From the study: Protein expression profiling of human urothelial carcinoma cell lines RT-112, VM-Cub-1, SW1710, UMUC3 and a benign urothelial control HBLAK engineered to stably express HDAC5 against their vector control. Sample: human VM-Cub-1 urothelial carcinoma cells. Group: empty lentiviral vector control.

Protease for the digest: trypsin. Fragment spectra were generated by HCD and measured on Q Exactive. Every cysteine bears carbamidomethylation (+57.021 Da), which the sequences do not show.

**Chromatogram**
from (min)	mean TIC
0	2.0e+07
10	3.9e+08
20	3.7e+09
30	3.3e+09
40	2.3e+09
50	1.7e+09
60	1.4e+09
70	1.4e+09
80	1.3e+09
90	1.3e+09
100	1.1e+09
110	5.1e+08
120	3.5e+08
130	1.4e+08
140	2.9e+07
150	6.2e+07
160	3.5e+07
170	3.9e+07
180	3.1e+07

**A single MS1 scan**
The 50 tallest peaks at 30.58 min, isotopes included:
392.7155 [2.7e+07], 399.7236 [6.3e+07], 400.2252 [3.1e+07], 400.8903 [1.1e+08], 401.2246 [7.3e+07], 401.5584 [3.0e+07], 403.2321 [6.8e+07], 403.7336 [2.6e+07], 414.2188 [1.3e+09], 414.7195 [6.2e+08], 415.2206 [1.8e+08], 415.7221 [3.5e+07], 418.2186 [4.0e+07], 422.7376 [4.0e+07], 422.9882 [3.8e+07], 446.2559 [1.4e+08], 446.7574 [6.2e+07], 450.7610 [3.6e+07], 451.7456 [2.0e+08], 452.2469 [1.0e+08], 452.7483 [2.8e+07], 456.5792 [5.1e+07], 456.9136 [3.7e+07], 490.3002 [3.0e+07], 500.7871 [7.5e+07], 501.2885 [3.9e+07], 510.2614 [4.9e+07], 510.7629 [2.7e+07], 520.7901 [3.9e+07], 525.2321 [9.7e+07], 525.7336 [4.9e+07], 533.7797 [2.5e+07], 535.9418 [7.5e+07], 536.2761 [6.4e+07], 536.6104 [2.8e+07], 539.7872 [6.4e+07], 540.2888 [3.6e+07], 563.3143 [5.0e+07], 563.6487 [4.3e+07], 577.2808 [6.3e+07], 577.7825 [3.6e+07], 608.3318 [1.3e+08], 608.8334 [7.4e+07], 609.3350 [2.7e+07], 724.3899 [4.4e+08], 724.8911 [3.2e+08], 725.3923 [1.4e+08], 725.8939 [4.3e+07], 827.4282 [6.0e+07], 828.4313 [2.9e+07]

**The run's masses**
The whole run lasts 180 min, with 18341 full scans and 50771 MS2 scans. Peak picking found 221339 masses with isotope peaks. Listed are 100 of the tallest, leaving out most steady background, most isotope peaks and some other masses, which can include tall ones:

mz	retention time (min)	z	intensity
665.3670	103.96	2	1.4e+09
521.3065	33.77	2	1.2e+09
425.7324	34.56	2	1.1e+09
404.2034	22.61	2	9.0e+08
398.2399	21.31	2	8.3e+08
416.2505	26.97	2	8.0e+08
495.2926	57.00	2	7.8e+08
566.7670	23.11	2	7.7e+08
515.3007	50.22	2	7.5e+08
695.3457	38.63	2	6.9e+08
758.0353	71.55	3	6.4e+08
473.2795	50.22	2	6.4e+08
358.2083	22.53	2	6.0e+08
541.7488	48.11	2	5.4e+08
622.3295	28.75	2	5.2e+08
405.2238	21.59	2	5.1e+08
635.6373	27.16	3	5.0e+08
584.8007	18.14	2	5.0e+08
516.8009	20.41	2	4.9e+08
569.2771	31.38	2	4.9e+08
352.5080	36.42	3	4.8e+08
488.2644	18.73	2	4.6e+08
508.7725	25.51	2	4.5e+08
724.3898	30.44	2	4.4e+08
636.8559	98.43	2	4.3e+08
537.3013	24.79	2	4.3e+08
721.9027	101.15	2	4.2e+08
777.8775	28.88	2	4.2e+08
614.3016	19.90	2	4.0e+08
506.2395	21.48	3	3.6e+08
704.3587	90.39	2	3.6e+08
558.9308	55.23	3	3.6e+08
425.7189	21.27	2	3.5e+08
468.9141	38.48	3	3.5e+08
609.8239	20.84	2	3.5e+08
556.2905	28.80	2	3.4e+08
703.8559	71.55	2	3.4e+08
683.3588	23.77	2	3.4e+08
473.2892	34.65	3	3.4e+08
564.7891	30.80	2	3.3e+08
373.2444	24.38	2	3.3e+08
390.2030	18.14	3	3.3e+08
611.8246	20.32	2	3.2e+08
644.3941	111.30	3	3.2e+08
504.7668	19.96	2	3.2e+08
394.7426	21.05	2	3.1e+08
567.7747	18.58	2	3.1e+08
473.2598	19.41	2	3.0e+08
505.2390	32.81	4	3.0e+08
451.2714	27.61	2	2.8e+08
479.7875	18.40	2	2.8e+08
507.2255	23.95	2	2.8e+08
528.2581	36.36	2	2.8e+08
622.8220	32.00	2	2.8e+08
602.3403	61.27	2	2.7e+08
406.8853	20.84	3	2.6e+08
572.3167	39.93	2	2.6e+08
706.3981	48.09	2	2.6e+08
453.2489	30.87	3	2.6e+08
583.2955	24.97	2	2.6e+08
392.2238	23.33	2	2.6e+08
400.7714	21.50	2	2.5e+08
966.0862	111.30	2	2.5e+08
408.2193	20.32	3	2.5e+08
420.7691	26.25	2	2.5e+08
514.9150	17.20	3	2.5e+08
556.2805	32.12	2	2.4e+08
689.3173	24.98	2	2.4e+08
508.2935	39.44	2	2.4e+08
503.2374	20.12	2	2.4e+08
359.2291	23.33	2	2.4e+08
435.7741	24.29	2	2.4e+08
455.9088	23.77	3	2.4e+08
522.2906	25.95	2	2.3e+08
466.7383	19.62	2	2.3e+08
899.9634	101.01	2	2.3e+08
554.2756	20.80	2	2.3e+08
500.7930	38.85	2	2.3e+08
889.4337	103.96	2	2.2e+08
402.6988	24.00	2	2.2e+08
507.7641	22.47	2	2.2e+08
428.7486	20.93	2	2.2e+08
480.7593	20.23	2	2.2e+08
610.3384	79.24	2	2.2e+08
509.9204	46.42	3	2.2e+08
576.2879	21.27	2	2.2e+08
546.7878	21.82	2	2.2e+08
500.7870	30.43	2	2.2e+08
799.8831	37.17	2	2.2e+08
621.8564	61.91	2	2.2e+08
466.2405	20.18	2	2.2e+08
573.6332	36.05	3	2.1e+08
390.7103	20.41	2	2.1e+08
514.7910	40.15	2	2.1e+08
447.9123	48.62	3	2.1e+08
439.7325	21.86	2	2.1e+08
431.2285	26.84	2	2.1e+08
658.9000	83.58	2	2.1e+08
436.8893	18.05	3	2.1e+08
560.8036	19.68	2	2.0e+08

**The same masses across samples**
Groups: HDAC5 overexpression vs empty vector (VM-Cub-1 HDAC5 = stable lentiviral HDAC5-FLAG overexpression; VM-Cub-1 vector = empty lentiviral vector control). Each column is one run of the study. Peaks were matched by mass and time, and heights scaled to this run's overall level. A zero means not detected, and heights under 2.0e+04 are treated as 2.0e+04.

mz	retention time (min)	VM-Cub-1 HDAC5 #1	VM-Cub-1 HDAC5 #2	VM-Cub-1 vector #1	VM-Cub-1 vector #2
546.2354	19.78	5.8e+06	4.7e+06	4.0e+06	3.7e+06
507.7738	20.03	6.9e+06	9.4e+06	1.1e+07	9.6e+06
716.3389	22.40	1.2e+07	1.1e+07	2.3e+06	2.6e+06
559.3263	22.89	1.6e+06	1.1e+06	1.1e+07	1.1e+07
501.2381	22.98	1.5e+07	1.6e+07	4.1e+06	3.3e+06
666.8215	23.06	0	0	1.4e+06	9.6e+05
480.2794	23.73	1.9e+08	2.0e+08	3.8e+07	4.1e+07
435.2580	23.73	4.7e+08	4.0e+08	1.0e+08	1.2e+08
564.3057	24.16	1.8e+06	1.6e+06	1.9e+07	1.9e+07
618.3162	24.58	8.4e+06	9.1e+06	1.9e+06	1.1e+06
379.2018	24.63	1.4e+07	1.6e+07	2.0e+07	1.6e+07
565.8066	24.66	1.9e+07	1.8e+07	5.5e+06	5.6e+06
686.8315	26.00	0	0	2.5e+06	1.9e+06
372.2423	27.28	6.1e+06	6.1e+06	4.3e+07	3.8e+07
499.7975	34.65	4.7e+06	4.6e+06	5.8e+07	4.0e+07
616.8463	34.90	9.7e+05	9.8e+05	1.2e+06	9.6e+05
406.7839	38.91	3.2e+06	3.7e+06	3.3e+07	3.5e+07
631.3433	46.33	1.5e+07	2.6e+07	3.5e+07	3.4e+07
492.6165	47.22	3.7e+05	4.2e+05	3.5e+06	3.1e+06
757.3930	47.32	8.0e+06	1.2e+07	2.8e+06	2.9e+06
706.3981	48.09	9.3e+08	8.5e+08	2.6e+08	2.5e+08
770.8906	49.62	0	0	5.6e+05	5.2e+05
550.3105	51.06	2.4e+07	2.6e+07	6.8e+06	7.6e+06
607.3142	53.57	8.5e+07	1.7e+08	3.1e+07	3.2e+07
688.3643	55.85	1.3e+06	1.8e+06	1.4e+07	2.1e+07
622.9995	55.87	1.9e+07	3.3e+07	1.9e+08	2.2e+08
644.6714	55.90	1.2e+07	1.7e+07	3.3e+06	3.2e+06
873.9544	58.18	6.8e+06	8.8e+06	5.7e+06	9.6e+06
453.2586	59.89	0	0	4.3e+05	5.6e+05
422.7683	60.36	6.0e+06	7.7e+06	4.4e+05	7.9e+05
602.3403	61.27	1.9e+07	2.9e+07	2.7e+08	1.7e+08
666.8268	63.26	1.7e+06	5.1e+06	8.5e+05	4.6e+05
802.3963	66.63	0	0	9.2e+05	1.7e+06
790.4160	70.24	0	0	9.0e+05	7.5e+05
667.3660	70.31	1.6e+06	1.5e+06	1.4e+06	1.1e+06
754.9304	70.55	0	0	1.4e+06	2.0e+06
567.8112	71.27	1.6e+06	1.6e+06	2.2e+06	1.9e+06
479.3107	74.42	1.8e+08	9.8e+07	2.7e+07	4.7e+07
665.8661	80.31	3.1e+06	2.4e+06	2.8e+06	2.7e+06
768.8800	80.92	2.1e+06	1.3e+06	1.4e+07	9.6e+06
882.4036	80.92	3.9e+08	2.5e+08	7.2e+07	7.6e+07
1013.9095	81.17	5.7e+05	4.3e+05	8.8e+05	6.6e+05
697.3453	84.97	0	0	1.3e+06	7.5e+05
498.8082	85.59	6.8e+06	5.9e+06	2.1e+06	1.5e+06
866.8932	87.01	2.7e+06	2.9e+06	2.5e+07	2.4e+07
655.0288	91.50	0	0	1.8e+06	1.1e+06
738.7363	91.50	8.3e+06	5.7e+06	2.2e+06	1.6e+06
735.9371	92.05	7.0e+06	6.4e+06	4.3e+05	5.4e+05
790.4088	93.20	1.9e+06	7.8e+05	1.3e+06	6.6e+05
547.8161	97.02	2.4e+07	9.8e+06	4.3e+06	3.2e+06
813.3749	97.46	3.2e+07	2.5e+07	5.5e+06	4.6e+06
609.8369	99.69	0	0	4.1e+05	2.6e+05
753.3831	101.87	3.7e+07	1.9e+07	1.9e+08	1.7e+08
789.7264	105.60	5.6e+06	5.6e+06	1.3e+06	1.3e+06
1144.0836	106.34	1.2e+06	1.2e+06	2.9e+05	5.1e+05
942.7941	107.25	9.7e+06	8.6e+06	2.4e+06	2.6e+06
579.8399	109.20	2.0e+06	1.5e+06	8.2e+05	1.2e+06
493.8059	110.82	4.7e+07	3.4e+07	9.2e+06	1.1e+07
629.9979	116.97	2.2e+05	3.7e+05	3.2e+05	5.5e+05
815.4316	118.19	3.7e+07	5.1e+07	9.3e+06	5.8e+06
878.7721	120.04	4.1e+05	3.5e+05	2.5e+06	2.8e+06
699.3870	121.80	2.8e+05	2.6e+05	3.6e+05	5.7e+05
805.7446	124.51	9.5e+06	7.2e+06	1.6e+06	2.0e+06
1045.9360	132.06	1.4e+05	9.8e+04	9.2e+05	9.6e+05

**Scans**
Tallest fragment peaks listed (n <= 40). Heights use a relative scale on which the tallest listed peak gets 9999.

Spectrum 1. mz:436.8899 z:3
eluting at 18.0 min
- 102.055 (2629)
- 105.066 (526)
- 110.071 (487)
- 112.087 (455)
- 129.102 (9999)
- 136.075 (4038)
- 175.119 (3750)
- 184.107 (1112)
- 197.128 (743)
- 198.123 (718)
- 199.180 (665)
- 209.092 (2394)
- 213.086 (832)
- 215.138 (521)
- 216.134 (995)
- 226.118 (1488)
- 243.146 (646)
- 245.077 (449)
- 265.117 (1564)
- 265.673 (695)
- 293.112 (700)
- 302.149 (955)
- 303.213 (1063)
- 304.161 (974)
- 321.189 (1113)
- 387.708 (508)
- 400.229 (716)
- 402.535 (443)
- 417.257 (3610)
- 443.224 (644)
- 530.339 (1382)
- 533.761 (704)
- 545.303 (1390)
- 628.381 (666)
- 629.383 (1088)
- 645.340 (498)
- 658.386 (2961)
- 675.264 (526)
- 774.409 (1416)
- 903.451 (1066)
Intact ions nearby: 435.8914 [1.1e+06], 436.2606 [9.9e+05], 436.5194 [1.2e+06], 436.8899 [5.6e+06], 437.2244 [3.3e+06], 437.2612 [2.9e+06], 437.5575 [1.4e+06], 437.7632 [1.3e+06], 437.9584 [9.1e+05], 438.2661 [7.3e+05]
Assignment: NKYEDEINKR - 98%
From: Keratin, type II cytoskeletal 5 (KRT5, P13647) (or a close relative), a common contaminant
Fragment ions: 102.055: imm(E); 112.087: imm(R-NH3); 136.075: imm(Y); 175.119: y1; 226.118: b2-NH3; 243.146: b2; 265.673: y4 2+; 303.213: y2; 321.189: y5-H2O 2+; 387.708: y6 2+; 400.229: y3-NH3; 417.257: y3; 443.224: y7-H2O 2+; 530.339: y4; 533.761: y8 2+; 774.409: y6; 903.451: y7

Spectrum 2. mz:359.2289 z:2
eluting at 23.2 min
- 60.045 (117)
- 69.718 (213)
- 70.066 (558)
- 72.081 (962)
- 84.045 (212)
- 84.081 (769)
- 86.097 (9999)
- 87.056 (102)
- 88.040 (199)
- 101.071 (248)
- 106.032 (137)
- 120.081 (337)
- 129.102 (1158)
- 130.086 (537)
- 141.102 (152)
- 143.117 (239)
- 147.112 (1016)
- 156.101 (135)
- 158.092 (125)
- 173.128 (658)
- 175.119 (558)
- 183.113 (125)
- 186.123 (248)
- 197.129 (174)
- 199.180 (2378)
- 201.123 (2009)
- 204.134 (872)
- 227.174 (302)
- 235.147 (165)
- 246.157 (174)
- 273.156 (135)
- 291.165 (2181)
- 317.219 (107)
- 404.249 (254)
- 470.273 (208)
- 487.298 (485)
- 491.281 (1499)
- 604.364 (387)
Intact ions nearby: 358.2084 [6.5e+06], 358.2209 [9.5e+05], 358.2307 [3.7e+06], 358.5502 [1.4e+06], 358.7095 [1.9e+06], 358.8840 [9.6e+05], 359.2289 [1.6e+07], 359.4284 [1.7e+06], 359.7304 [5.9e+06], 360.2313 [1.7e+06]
Assignment: LLSISGK - 50%; alternatively LLSLSGK - 50%
From: Isoleucine--tRNA ligase, cytoplasmic (IARS1, P41252) (or a close relative)
Fragment ions, assuming the first: 60.045: imm(S); 84.081: imm(K-NH3); 86.097: imm(L/I); 129.102: y1-H2O; 130.086: y1-NH3; 147.112: y1; 173.128: internal LS-CO; 183.113: internal LS-H2O; 186.123: y2-H2O; 199.180: a2; 201.123: internal LS; 204.134: y2; 227.174: b2; 273.156: y3-H2O; 291.165: y3; 404.249: y4; 491.281: y5; 604.364: y6

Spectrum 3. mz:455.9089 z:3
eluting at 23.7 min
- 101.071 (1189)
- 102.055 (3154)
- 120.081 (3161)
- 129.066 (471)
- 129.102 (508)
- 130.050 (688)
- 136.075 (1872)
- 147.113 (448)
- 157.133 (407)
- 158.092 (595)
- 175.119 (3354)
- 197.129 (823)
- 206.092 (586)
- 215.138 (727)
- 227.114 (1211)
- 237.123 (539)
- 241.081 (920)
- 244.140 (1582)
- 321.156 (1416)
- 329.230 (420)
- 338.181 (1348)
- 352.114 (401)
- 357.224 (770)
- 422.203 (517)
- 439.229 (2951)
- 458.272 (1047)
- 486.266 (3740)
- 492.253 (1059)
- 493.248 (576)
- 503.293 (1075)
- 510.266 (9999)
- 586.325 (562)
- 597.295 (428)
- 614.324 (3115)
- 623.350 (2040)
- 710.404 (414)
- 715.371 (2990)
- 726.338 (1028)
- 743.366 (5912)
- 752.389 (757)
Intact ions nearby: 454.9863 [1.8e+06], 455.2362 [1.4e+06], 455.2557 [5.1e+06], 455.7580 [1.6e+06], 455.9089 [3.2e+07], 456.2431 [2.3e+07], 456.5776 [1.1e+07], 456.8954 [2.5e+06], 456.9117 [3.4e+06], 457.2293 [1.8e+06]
Assignment: SRLEQEIATYR - 99%
From: Keratin, type I cytoskeletal 19 (KRT19, P08727) (or a close relative)
Fragment ions: 101.071: imm(Q); 102.055: imm(E); 136.075: imm(Y); 158.092: y1-NH3; 175.119: y1; 227.114: b2-NH3; 244.140: b2; 321.156: y2-NH3; 329.230: a3; 338.181: y2; 357.224: b3; 422.203: y3-NH3; 439.229: y3; 458.272: a4; 486.266: b4; 492.253: y4-H2O; 510.266: y4; 586.325: a5; 597.295: b5-NH3; 614.324: b5; 623.350: y5; 715.371: a6; 726.338: b6-NH3; 743.366: b6; 752.389: y6

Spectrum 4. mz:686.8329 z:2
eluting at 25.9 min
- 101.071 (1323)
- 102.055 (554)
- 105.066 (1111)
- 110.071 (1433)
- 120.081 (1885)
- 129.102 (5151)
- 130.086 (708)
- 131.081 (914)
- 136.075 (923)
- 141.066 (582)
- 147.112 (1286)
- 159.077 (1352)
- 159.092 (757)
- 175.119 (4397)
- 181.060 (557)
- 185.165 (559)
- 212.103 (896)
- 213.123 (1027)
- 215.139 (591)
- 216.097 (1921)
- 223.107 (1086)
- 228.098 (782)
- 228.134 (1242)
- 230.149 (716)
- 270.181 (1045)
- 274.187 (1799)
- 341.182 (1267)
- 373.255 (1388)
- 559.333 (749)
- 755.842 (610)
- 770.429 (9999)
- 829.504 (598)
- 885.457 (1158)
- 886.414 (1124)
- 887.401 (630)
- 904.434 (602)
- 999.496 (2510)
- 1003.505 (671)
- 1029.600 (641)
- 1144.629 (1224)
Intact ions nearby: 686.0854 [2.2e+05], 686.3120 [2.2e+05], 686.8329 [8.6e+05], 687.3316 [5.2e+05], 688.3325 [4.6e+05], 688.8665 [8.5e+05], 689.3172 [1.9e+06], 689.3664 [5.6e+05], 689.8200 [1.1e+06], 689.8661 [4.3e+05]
Assignment: GTSQNDPNWVVR - 99%
From: Thrombospondin-1 (THBS1, P07996)
Fragment ions: 101.071: imm(Q); 131.081: a2; 141.066: b2-H2O; 159.077: b2; 159.092: imm(W); 175.119: y1; 212.103: internal PN; 216.097: internal SQ; 228.098: b3-H2O; 274.187: y2; 373.255: y3; 559.333: y4; 770.429: y6; 885.457: y7; 999.496: y8

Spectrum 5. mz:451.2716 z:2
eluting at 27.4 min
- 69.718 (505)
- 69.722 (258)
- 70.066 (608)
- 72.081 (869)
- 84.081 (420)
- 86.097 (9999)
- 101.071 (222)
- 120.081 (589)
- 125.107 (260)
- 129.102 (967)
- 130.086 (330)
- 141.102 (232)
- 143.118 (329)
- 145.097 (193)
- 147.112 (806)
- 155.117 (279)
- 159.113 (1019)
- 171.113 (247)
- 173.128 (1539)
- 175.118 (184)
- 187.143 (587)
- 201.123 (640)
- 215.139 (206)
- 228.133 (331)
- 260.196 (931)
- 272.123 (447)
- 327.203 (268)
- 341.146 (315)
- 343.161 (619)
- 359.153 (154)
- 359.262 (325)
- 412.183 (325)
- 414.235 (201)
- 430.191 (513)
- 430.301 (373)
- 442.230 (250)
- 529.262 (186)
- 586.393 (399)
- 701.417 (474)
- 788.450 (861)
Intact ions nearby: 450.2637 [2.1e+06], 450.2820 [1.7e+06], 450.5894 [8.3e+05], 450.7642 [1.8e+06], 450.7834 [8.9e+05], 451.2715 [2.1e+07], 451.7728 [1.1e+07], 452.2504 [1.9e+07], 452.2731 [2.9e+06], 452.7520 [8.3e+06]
Assignment: LSDGVAVLK - 99%
From: 60 kDa heat shock protein, mitochondrial (HSPD1, P10809)
Fragment ions: 72.081: imm(V); 84.081: imm(K-NH3); 86.097: imm(L/I); 129.102: y1-H2O; 130.086: y1-NH3; 143.118: internal VA-CO; 147.112: y1; 171.113: internal VA; 173.128: a2; 201.123: b2; 228.133: internal GVA; 260.196: y2; 272.123: internal DGV; 327.203: internal GVAV; 343.161: internal DGVA; 359.153: internal SDGV; 359.262: y3; 430.301: y4; 586.393: y6; 701.417: y7; 788.450: y8

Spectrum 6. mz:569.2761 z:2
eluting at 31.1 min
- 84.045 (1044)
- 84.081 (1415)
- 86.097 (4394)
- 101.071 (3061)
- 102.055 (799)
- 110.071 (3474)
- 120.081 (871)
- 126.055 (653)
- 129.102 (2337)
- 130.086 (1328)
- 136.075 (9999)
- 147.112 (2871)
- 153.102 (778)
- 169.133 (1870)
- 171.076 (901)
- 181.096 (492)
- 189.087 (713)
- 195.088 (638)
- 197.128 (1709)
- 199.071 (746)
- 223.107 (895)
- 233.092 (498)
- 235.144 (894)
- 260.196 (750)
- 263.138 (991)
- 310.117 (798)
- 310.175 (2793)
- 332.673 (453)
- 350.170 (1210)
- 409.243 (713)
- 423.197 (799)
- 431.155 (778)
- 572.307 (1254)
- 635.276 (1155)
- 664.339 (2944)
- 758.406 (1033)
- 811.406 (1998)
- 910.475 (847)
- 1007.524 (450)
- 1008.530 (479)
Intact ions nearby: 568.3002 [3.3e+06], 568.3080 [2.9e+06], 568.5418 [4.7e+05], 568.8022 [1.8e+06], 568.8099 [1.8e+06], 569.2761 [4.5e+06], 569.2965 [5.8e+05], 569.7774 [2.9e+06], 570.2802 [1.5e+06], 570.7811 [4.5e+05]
Assignment: ESYSVYVYK - 99%
From: Histone H2B type 1-D (H2BC5, P58876) (or a close relative)
Fragment ions: 84.045: imm(E-H2O); 84.081: imm(K-NH3); 102.055: a1; 129.102: y1-H2O; 130.086: y1-NH3; 136.075: imm(Y); 147.112: y1; 189.087: a2; 199.071: b2-H2O; 310.175: y2; 350.170: internal YSV; 409.243: y3; 572.307: y4; 758.406: y6

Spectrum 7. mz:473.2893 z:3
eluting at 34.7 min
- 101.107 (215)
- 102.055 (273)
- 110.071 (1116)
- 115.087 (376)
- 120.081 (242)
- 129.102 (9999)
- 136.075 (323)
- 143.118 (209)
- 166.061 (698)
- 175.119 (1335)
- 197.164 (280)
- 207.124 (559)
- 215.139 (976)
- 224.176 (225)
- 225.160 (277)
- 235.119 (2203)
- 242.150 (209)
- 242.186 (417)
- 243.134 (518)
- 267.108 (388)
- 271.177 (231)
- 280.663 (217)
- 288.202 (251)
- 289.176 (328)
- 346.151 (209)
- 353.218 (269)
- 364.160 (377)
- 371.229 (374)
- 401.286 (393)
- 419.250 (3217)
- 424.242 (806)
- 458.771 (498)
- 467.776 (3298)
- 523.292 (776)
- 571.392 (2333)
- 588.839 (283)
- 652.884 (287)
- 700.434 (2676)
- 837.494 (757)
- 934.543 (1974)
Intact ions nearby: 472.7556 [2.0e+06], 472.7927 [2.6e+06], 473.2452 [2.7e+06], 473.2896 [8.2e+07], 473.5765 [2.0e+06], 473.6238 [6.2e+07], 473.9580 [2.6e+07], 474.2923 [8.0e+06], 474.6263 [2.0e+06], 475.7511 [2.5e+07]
Assignment: LKLEPHEGLLLR - 95%
From: Amino acid transporter heavy chain SLC3A2 (SLC3A2, P08195)
Fragment ions: 101.107: imm(K); 102.055: imm(E); 110.071: imm(H); 175.119: y1; 207.124: internal PH-CO; 215.139: internal LE-CO; 224.176: b2-H2O; 225.160: b2-NH3; 235.119: internal PH; 242.186: b2; 243.134: internal LE; 267.108: internal HE; 271.177: y2-NH3; 288.202: y2; 346.151: internal EPH-H2O; 353.218: internal KLE-H2O; 364.160: internal EPH; 371.229: internal KLE; 401.286: y3; 419.250: y7 2+; 458.771: y8-H2O 2+; 467.776: y8 2+; 523.292: y9-H2O 2+; 571.392: y5; 588.839: y10 2+; 652.884: y11 2+; 700.434: y6; 837.494: y7; 934.543: y8

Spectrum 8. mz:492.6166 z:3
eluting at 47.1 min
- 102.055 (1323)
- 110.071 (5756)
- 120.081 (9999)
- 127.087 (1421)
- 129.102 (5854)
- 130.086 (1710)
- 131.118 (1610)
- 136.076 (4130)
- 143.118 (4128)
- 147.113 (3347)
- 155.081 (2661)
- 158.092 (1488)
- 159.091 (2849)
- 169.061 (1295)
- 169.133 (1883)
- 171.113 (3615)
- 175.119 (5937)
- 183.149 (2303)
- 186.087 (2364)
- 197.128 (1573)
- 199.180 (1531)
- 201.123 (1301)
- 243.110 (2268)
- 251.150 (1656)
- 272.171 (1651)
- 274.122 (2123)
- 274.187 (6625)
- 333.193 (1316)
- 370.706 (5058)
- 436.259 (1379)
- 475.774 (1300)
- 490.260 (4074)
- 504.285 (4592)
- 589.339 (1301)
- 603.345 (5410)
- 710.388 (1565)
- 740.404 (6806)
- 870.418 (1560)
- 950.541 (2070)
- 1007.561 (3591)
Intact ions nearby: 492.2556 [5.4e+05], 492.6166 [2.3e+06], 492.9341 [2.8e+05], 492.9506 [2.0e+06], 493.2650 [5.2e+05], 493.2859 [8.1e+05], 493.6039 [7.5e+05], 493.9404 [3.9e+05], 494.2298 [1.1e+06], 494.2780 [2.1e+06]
Assignment: LGQGLGPIHLSEVR - 99%
From: Lysyl oxidase homolog 4 (LOXL4, Q96JB6)
Fragment ions: 102.055: imm(E); 110.071: imm(H); 127.087: internal GP-CO; 143.118: a2; 155.081: internal GP; 158.092: y1-NH3; 171.113: b2; 175.119: y1; 186.087: internal GQ; 201.123: internal LS; 243.110: internal GQG; 251.150: internal IH; 274.187: y2; 370.706: y6 2+; 475.774: y8 2+; 490.260: y4; 504.285: y9 2+; 589.339: y11 2+; 603.345: y5; 740.404: y6; 950.541: y8; 1007.561: y9

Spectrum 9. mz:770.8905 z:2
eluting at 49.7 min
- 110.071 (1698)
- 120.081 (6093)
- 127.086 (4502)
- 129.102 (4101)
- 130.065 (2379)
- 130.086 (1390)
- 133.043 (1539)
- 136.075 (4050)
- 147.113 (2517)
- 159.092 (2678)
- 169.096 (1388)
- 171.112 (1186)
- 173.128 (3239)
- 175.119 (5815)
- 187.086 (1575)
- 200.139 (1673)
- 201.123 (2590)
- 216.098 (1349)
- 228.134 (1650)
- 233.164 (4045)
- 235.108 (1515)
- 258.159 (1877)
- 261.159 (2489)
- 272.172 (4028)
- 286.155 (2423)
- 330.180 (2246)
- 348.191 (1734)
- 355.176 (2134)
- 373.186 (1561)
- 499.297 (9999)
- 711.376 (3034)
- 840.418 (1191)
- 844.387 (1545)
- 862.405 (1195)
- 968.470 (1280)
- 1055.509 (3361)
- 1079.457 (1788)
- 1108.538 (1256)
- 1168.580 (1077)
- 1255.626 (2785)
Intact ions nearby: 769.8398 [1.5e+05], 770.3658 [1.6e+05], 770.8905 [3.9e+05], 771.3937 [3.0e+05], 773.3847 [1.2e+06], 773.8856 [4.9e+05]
Assignment: VWSISQEPDPVQR - 99%
From: Tripartite motif-containing protein 14 (TRIM14, Q14142)
Fragment ions: 159.092: imm(W); 175.119: y1; 258.159: a2; 286.155: b2; 355.176: b3-H2O; 373.186: b3; 499.297: y4; 711.376: y6; 840.418: y7; 968.470: y8; 1055.509: y9; 1255.626: y11

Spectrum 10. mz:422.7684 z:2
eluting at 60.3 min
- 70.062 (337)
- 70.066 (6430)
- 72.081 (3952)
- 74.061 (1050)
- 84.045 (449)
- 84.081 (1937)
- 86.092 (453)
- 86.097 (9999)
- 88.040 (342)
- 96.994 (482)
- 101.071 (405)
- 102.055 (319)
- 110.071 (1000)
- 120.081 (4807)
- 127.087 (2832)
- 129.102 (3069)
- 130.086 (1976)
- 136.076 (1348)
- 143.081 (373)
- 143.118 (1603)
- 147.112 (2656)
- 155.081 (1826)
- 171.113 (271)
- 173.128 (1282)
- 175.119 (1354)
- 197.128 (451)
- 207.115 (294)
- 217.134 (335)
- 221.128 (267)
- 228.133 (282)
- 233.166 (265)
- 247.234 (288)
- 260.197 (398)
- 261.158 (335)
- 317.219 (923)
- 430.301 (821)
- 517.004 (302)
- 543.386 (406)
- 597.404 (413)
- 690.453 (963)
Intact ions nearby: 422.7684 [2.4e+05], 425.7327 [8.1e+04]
Assignment: GPFLLGIK - 99%
From: Cytoplasmic aconitate hydratase (ACO1, P21399)
Fragment ions: 70.066: imm(P); 84.081: imm(K-NH3); 86.097: imm(L/I); 120.081: imm(F); 127.087: a2; 129.102: y1-H2O; 130.086: y1-NH3; 143.118: internal LG-CO; 147.112: y1; 155.081: b2; 171.113: internal LG; 233.166: internal FL-CO; 260.197: y2; 261.158: internal FL; 317.219: y3; 430.301: y4; 543.386: y5; 690.453: y6

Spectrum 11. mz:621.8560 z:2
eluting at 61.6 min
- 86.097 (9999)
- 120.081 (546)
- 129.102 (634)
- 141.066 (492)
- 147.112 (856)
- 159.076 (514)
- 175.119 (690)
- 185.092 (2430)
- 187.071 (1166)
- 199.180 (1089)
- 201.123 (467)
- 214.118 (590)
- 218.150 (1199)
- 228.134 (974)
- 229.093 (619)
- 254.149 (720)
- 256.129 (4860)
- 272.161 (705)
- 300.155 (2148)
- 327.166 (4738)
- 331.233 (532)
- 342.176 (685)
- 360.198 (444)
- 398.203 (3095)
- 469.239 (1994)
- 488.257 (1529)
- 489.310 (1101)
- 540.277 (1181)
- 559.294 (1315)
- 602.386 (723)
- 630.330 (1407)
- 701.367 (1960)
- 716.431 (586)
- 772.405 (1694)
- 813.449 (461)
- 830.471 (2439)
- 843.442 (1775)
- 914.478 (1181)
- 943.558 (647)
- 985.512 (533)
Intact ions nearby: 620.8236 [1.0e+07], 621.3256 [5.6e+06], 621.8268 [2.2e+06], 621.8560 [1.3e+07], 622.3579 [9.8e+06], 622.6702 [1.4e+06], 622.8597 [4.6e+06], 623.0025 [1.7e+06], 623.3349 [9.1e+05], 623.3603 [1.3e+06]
Assignment: ADLINNLGTIAK - 99%
From: Heat shock protein HSP 90-alpha (HSP90AA1, P07900) (or a close relative)
Fragment ions: 86.097: imm(L/I); 129.102: y1-H2O; 147.112: y1; 159.076: a2; 187.071: b2; 201.123: y2-NH3; 218.150: y2; 272.161: a3; 300.155: b3; 331.233: y3; 342.176: internal INN; 602.386: y6; 716.431: y7; 813.449: y8-NH3; 830.471: y8; 943.558: y9

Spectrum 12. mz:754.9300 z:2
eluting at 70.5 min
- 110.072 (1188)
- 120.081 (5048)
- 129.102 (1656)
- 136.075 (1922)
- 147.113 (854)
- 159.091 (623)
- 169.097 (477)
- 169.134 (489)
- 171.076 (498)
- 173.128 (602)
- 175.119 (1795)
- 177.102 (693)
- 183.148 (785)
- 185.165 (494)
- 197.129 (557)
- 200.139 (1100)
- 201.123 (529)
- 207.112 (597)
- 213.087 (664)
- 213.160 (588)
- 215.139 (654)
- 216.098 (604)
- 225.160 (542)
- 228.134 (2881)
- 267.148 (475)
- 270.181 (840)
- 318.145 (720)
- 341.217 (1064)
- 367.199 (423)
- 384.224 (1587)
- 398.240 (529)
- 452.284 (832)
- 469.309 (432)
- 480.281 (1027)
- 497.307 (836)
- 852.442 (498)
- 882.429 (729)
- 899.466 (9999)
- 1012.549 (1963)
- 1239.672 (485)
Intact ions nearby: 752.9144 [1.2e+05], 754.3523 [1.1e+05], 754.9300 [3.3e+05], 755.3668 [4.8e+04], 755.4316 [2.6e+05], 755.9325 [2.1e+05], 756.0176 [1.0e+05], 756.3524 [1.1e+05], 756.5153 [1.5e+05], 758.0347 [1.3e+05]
Assignment: GVINIIPGSGGIAGQR - 90%
From: Mitochondrial 10-formyltetrahydrofolate dehydrogenase (ALDH1L2, Q3SY69)
Fragment ions: 129.102: a2; 175.119: y1; 185.165: internal VI-CO; 200.139: internal IN-CO; 213.160: internal VI; 228.134: internal IN; 270.181: b3; 341.217: internal INI; 367.199: b4-NH3; 384.224: b4; 469.309: a5; 480.281: b5-NH3; 497.307: b5; 882.429: y10-NH3; 899.466: y10; 1012.549: y11; 1239.672: y13

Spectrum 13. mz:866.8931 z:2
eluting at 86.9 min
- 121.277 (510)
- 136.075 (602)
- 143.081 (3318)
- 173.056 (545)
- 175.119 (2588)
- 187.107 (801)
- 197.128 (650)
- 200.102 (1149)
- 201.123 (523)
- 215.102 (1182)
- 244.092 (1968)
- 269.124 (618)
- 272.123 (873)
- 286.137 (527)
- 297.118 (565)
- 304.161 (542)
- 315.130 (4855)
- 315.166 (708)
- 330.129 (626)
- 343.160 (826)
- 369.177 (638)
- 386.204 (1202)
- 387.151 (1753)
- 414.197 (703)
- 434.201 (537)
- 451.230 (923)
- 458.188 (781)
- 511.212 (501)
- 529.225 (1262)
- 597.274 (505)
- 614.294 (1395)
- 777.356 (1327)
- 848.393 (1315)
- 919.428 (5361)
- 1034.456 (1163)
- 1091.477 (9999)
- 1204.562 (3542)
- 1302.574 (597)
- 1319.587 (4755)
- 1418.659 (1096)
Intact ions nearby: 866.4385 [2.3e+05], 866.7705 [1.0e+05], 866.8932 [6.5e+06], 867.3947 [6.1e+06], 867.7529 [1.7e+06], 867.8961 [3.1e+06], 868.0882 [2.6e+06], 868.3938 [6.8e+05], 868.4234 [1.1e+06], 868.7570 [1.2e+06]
Assignment: AAGDVDIGDAAYYFER - 99%
From: Tumor-associated calcium signal transducer 2 (TACSTD2, P09758)
Fragment ions: 136.075: imm(Y); 143.081: b2; 173.056: internal GD; 175.119: y1; 187.107: internal DV-CO; 200.102: b3; 215.102: internal DV; 244.092: internal AGD; 272.123: internal GDV; 286.137: internal DIG; 297.118: b4-H2O; 304.161: y2; 315.130: b4; 330.129: internal DVD; 343.160: internal AGDV; 386.204: a5; 387.151: internal GDVD; 414.197: b5; 434.201: y3-NH3; 451.230: y3; 511.212: b6-H2O; 529.225: b6; 614.294: y4; 777.356: y5; 848.393: y6; 919.428: y7; 1034.456: y8; 1091.477: y9; 1204.562: y10; 1319.587: y11; 1418.659: y12

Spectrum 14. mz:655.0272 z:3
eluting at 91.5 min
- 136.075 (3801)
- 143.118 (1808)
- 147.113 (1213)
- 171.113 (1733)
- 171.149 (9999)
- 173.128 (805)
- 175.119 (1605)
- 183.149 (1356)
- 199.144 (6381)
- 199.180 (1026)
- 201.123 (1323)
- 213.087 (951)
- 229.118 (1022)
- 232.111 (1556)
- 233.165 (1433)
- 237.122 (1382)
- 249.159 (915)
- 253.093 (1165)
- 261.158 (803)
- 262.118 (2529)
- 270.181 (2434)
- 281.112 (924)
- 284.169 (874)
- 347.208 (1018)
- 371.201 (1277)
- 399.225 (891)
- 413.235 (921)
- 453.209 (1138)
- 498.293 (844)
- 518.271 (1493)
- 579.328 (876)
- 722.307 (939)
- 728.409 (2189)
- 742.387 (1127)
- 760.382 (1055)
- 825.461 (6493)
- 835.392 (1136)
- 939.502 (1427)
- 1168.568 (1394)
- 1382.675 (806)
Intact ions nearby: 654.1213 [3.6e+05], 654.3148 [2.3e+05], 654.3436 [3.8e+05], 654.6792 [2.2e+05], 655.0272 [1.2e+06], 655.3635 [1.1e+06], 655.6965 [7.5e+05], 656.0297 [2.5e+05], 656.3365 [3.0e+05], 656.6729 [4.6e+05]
Assignment: VVVGILDVNDNPPIFSHK - 99%
From: Protocadherin Fat 2 (FAT2, Q9NYQ8)
Fragment ions: 143.118: internal GI-CO; 147.113: y1; 171.113: internal GI; 171.149: a2; 199.144: b2; 201.123: internal LD-CO; 229.118: internal LD; 233.165: internal IF-CO; 261.158: internal IF; 270.181: internal VGI; 284.169: y2; 371.201: y3; 399.225: internal GILD; 413.235: y7 2+; 518.271: y4; 728.409: y6; 825.461: y7; 939.502: y8; 1168.568: y10; 1382.675: y12

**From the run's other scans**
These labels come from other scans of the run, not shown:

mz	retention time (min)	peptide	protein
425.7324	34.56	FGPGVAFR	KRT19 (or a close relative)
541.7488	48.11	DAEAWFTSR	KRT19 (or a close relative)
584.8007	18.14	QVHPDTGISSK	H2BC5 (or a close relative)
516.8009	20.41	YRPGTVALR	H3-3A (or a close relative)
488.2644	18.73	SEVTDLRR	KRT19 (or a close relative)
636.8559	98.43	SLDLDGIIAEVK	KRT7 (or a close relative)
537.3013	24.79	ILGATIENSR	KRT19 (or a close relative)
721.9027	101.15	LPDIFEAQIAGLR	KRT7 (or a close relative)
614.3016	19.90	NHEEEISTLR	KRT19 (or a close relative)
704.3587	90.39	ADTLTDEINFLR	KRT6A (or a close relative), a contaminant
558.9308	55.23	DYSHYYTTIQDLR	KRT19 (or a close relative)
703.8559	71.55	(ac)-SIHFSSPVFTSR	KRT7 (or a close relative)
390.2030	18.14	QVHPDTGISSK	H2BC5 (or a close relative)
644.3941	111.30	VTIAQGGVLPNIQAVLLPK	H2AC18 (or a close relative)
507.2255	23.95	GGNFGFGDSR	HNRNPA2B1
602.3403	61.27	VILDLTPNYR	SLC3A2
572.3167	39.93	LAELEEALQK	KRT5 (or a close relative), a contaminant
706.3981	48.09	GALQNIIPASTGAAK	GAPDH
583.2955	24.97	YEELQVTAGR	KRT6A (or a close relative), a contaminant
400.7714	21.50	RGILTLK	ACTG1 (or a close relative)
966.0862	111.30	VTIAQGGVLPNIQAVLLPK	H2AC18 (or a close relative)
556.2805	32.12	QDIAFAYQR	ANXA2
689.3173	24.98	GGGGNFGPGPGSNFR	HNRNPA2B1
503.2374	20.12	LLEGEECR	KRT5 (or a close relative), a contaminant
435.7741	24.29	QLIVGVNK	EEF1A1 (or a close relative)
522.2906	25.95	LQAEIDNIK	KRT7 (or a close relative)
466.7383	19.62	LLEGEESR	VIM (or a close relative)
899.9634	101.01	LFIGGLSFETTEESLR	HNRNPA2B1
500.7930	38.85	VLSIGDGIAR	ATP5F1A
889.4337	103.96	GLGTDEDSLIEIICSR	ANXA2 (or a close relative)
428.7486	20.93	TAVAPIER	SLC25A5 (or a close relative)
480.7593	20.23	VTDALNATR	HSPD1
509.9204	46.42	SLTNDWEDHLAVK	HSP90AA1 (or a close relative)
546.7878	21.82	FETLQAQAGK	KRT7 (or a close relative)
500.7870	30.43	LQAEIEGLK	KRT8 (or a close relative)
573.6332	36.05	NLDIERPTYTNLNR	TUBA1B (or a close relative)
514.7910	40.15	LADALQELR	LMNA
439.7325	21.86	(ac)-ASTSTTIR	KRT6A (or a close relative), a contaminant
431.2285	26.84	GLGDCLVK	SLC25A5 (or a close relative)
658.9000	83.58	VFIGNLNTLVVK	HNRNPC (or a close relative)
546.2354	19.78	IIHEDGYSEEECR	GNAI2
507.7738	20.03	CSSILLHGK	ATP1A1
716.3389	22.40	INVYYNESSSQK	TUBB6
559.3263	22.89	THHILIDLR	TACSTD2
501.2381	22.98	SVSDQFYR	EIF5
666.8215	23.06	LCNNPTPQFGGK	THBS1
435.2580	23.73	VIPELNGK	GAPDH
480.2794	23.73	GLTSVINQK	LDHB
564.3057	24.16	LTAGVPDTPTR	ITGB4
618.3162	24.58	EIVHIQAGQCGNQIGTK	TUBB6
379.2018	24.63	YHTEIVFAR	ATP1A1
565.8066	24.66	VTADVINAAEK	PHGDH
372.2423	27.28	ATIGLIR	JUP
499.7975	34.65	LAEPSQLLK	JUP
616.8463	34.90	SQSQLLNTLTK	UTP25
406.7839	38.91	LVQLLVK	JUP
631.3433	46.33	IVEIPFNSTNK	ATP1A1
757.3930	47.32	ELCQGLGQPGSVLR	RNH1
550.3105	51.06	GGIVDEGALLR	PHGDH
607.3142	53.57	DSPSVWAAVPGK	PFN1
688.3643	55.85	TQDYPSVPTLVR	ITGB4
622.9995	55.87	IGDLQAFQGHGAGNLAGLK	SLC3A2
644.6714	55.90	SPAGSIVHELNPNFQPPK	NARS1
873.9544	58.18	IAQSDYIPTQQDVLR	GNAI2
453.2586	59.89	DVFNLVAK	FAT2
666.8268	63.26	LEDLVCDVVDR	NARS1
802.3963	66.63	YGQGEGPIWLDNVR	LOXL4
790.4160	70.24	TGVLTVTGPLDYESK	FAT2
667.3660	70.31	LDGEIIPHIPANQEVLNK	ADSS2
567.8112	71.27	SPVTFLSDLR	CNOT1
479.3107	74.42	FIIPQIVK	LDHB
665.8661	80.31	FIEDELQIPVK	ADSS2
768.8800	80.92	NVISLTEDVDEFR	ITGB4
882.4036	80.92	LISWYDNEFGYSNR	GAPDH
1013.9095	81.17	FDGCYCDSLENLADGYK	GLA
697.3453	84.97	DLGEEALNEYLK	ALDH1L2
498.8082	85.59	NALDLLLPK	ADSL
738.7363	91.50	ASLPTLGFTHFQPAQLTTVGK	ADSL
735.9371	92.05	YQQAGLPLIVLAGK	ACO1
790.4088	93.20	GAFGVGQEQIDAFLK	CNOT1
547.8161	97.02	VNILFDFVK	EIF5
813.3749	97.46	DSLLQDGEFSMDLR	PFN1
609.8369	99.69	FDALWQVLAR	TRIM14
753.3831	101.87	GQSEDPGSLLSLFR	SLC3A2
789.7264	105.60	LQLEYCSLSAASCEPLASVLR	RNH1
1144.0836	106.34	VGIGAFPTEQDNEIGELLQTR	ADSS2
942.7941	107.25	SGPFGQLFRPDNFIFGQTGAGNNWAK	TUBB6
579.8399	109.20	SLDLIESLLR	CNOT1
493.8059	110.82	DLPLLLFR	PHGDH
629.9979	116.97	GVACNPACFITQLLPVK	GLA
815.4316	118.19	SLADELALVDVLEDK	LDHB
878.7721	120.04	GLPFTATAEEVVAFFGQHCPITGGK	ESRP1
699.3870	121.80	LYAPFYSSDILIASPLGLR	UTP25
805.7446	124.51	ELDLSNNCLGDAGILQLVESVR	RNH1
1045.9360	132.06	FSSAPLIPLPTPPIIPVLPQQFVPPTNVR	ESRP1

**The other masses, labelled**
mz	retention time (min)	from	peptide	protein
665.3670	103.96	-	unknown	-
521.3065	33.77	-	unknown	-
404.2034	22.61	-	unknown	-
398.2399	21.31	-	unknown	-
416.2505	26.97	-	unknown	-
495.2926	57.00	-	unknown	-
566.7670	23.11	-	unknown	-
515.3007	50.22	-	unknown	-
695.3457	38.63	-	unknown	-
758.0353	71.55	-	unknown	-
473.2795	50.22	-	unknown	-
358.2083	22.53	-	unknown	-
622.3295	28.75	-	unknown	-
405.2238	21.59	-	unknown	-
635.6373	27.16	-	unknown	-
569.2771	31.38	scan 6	ESYSVYVYK	H2BC5 (or a close relative)
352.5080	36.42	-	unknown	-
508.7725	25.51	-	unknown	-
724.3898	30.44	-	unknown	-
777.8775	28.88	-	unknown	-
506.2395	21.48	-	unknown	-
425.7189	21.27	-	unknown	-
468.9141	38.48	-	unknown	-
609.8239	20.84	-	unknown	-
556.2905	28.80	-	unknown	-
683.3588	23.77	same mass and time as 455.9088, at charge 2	SRLEQEIATYR	KRT19 (or a close relative)
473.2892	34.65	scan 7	LKLEPHEGLLLR	SLC3A2
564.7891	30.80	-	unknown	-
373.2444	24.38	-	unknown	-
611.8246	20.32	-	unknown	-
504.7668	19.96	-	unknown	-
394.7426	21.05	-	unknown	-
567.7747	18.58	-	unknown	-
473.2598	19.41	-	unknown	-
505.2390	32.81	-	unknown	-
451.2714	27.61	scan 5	LSDGVAVLK	HSPD1
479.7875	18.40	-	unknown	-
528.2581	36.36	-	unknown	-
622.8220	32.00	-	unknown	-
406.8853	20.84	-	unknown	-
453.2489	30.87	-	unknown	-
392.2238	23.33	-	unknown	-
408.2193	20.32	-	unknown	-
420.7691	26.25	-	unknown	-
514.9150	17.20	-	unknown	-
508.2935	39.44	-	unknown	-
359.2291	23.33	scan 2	LLSISGK (I or L uncertain)	IARS1 (or a close relative)
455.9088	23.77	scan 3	SRLEQEIATYR	KRT19 (or a close relative)
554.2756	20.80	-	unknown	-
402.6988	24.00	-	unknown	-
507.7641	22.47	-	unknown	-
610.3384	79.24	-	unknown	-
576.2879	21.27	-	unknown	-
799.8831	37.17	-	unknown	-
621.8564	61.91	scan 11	ADLINNLGTIAK	HSP90AA1 (or a close relative)
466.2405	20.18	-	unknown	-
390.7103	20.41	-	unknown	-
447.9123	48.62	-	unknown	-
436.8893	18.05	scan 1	NKYEDEINKR	KRT5 (or a close relative), a contaminant
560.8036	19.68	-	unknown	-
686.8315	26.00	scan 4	GTSQNDPNWVVR	THBS1
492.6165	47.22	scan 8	LGQGLGPIHLSEVR	LOXL4
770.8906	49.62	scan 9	VWSISQEPDPVQR	TRIM14
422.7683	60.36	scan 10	GPFLLGIK	ACO1
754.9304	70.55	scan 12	GVINIIPGSGGIAGQR	ALDH1L2
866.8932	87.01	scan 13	AAGDVDIGDAAYYFER	TACSTD2
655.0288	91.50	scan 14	VVVGILDVNDNPPIFSHK	FAT2

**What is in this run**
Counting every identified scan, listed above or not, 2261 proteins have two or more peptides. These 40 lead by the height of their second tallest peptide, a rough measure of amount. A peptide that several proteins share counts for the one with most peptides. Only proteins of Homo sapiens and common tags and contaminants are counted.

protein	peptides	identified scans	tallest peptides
Actin, cytoplasmic 2 (ACTG1, P63261)	24	59	1.1e+09 8.3e+08 8.2e+08
Keratin, type II cytoskeletal 5 (KRT5, P13647), a common contaminant	41	101	1.3e+09 6.9e+08 4.2e+08
Keratin, type I cytoskeletal 19 (KRT19, P08727)	40	135	1.1e+09 5.4e+08 4.6e+08
Histone H4 (H4C1, P62805)	8	38	6.1e+08 5.2e+08 4.4e+07
Histone H2B type 1-D (H2BC5, P58876) (or a close relative)	9	31	1.6e+09 5.0e+08 4.9e+08
Histone H2A type 2-A (H2AC18, Q6FI13) (or a close relative)	6	19	1.4e+09 4.4e+08 3.2e+08
Keratin, type II cytoskeletal 7 (KRT7, P08729)	35	67	4.3e+08 4.2e+08 3.4e+08
Elongation factor 1-alpha 1 (EEF1A1, P68104) (or a close relative)	20	44	5.3e+08 3.8e+08 3.3e+08
Keratin, type II cytoskeletal 6A (KRT6A, P02538), a common contaminant	21	48	3.6e+08 2.8e+08 2.6e+08
Amino acid transporter heavy chain SLC3A2 (SLC3A2, P08195)	34	83	3.4e+08 2.7e+08 1.9e+08
Heterogeneous nuclear ribonucleoproteins A2/B1 (HNRNPA2B1, P22626)	21	43	2.8e+08 2.4e+08 2.3e+08
60 kDa heat shock protein, mitochondrial (HSPD1, P10809)	41	90	2.8e+08 2.2e+08 2.2e+08
Heat shock protein HSP 90-alpha (HSP90AA1, P07900)	39	77	2.2e+08 2.2e+08 1.6e+08
Annexin A2 (ANXA2, P07355)	28	52	2.4e+08 2.2e+08 1.9e+08
ADP/ATP translocase 2 (SLC25A5, P05141)	18	33	2.6e+08 2.2e+08 2.1e+08
Keratin, type II cytoskeletal 8 (KRT8, P05787)	18	32	2.2e+08 2.0e+08 2.0e+08
Heterogeneous nuclear ribonucleoprotein A1 (HNRNPA1, P09651)	26	51	1.8e+08 1.8e+08 1.8e+08
Ras-related protein Rab-1A (RAB1A, P62820)	11	21	1.8e+08 1.8e+08 4.2e+07
Tubulin alpha-1B chain (TUBA1B, P68363) (or a close relative)	21	55	2.1e+08 1.6e+08 1.6e+08
ATP synthase F(1) complex subunit alpha, mitochondrial (ATP5F1A, P25705)	25	49	2.3e+08 1.6e+08 1.1e+08
Keratin, type I cytoskeletal 18 (KRT18, P05783)	22	39	1.8e+08 1.6e+08 1.0e+08
Endoplasmic reticulum chaperone BiP (HSPA5, P11021)	28	57	1.6e+08 1.4e+08 8.3e+07
Heat shock cognate 71 kDa protein (HSPA8, P11142)	26	53	1.9e+08 1.4e+08 1.3e+08
Glyceraldehyde-3-phosphate dehydrogenase (GAPDH, P04406)	21	51	2.6e+08 1.4e+08 1.0e+08
Nucleolin (NCL, P19338)	28	49	1.7e+08 1.3e+08 1.2e+08
Heat shock protein HSP 90-beta (HSP90AB1, P08238)	27	49	1.5e+08 1.3e+08 1.3e+08
Stress-70 protein, mitochondrial (HSPA9, P38646)	27	52	1.5e+08 1.2e+08 9.5e+07
ATP synthase F(1) complex subunit beta, mitochondrial (ATP5F1B, P06576)	19	52	1.7e+08 1.2e+08 9.8e+07
Non-selective voltage-gated ion channel VDAC2 (VDAC2, P45880)	18	35	1.2e+08 1.2e+08 9.8e+07
Heterogeneous nuclear ribonucleoproteins C1/C2 (HNRNPC, P07910)	11	28	2.1e+08 1.2e+08 1.0e+08
Pyruvate kinase PKM (PKM, P14618)	31	58	1.3e+08 1.1e+08 1.0e+08
Heterogeneous nuclear ribonucleoprotein U (HNRNPU, Q00839)	34	53	1.3e+08 1.1e+08 1.1e+08
Alpha-enolase (ENO1, P06733)	23	39	1.1e+08 1.1e+08 7.9e+07
Heterogeneous nuclear ribonucleoprotein D-like (HNRNPDL, O14979)	11	15	1.2e+08 1.1e+08 4.4e+07
Ubiquitin-ribosomal protein eS31 fusion protein (RPS27A, P62979)	6	9	1.6e+08 1.1e+08 5.4e+07
Heterogeneous nuclear ribonucleoprotein K (HNRNPK, P61978)	16	43	1.0e+08 1.0e+08 8.9e+07
Prelamin-A/C (LMNA, P02545)	34	54	2.1e+08 9.5e+07 9.4e+07
Elongation factor 1-gamma (EEF1G, P26641)	23	44	1.1e+08 9.5e+07 8.6e+07
Peroxiredoxin-1 (PRDX1, Q06830)	11	12	1.0e+08 9.3e+07 8.6e+07
10 kDa heat shock protein, mitochondrial (HSPE1, P61604)	8	17	1.2e+08 9.2e+07 5.7e+07

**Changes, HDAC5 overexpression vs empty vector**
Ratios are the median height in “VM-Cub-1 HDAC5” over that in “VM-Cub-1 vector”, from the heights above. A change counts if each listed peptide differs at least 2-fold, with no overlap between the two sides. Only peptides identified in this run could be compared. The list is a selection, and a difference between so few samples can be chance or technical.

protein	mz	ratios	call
Cytoplasmic aconitate hydratase (ACO1, P21399)	422.7683, 735.9371	11, 14	higher in VM-Cub-1 HDAC5
L-lactate dehydrogenase B chain (LDHB, P07195)	480.2794, 479.3107, 815.4316	4.9, 3.8, 5.8	higher in VM-Cub-1 HDAC5
Profilin-1 (PFN1, P07737)	607.3142, 813.3749	4.05, 5.6	higher in VM-Cub-1 HDAC5
Asparagine--tRNA ligase, cytoplasmic (NARS1, O43776)	644.6714, 666.8268	4.5, 5.2	higher in VM-Cub-1 HDAC5
Tubulin beta-6 chain (TUBB6, Q9BUF5)	942.7941, 716.3389, 618.3162	3.7, 4.7, 5.8	higher in VM-Cub-1 HDAC5
Eukaryotic translation initiation factor 5 (EIF5, P55010)	547.8161, 501.2381	4.5, 4.2	higher in VM-Cub-1 HDAC5
Ribonuclease inhibitor (RNH1, P13489)	757.3930, 805.7446, 789.7264	3.5, 4.6, 4.3	higher in VM-Cub-1 HDAC5
Glyceraldehyde-3-phosphate dehydrogenase (GAPDH, P04406)	706.3981, 435.2580, 882.4036	3.5, 3.95, 4.3	higher in VM-Cub-1 HDAC5
Adenylosuccinate lyase (ADSL, P30566)	738.7363, 498.8082	3.7, 3.5	higher in VM-Cub-1 HDAC5
D-3-phosphoglycerate dehydrogenase (PHGDH, O43175)	493.8059, 550.3105, 565.8066	4.01, 3.5, 3.3	higher in VM-Cub-1 HDAC5
CCR4-NOT transcription complex subunit 1 (CNOT1, A5YKK6)	567.8112, 790.4088, 579.8399	0.78, 1.4, 1.7	no clear change
Adenylosuccinate synthetase isozyme 2 (ADSS2, P30520)	665.8661, 667.3660, 1144.0836	1, 1.2, 3	no clear change
Guanine nucleotide-binding protein G(i) subunit alpha-2 (GNAI2, P04899)	873.9544, 546.2354	1, 1.4	no clear change
Sodium/potassium-transporting ATPase subunit alpha-1 (ATP1A1, P05023)	631.3433, 379.2018, 507.7738	0.59, 0.83, 0.79	no clear change
U3 small nucleolar RNA-associated protein 25 homolog (UTP25, Q68CQ4)	616.8463, 699.3870	0.9, 0.58	no clear change
Alpha-galactosidase A (GLA, P06280)	1013.9095, 629.9979	0.65, 0.68	no clear change
Epithelial splicing regulatory protein 1 (ESRP1, Q6NXG1)	878.7721, 1045.9360	0.14, 0.13	lower in VM-Cub-1 HDAC5
Amino acid transporter heavy chain SLC3A2 (SLC3A2, P08195)	602.3403, 622.9995, 753.3831	0.11, 0.13, 0.16	lower in VM-Cub-1 HDAC5
Tumor-associated calcium signal transducer 2 (TACSTD2, P09758)	866.8932, 559.3263	0.11, 0.12	lower in VM-Cub-1 HDAC5
Junction plakoglobin (JUP, P14923)	499.7975, 372.2423, 406.7839	0.095, 0.15, 0.1	lower in VM-Cub-1 HDAC5
Integrin beta-4 (ITGB4, P16144)	564.3057, 688.3643, 768.8800	0.089, 0.089, 0.14	lower in VM-Cub-1 HDAC5
Lysyl oxidase homolog 4 (LOXL4, Q96JB6)	492.6165, 802.3963	0.12, under 0.015	lower in VM-Cub-1 HDAC5
Tripartite motif-containing protein 14 (TRIM14, Q14142)	770.8906, 609.8369	under 0.037, under 0.06	lower in VM-Cub-1 HDAC5, where it was not detected
Protocadherin Fat 2 (FAT2, Q9NYQ8)	655.0288, 790.4160, 453.2586	under 0.014, under 0.024, under 0.04	lower in VM-Cub-1 HDAC5, where it was not detected
Mitochondrial 10-formyltetrahydrofolate dehydrogenase (ALDH1L2, Q3SY69)	754.9304, 697.3453	under 0.012, under 0.02	lower in VM-Cub-1 HDAC5, where it was not detected
Thrombospondin-1 (THBS1, P07996)	686.8315, 666.8215	under 0.0091, under 0.017	lower in VM-Cub-1 HDAC5, where it was not detected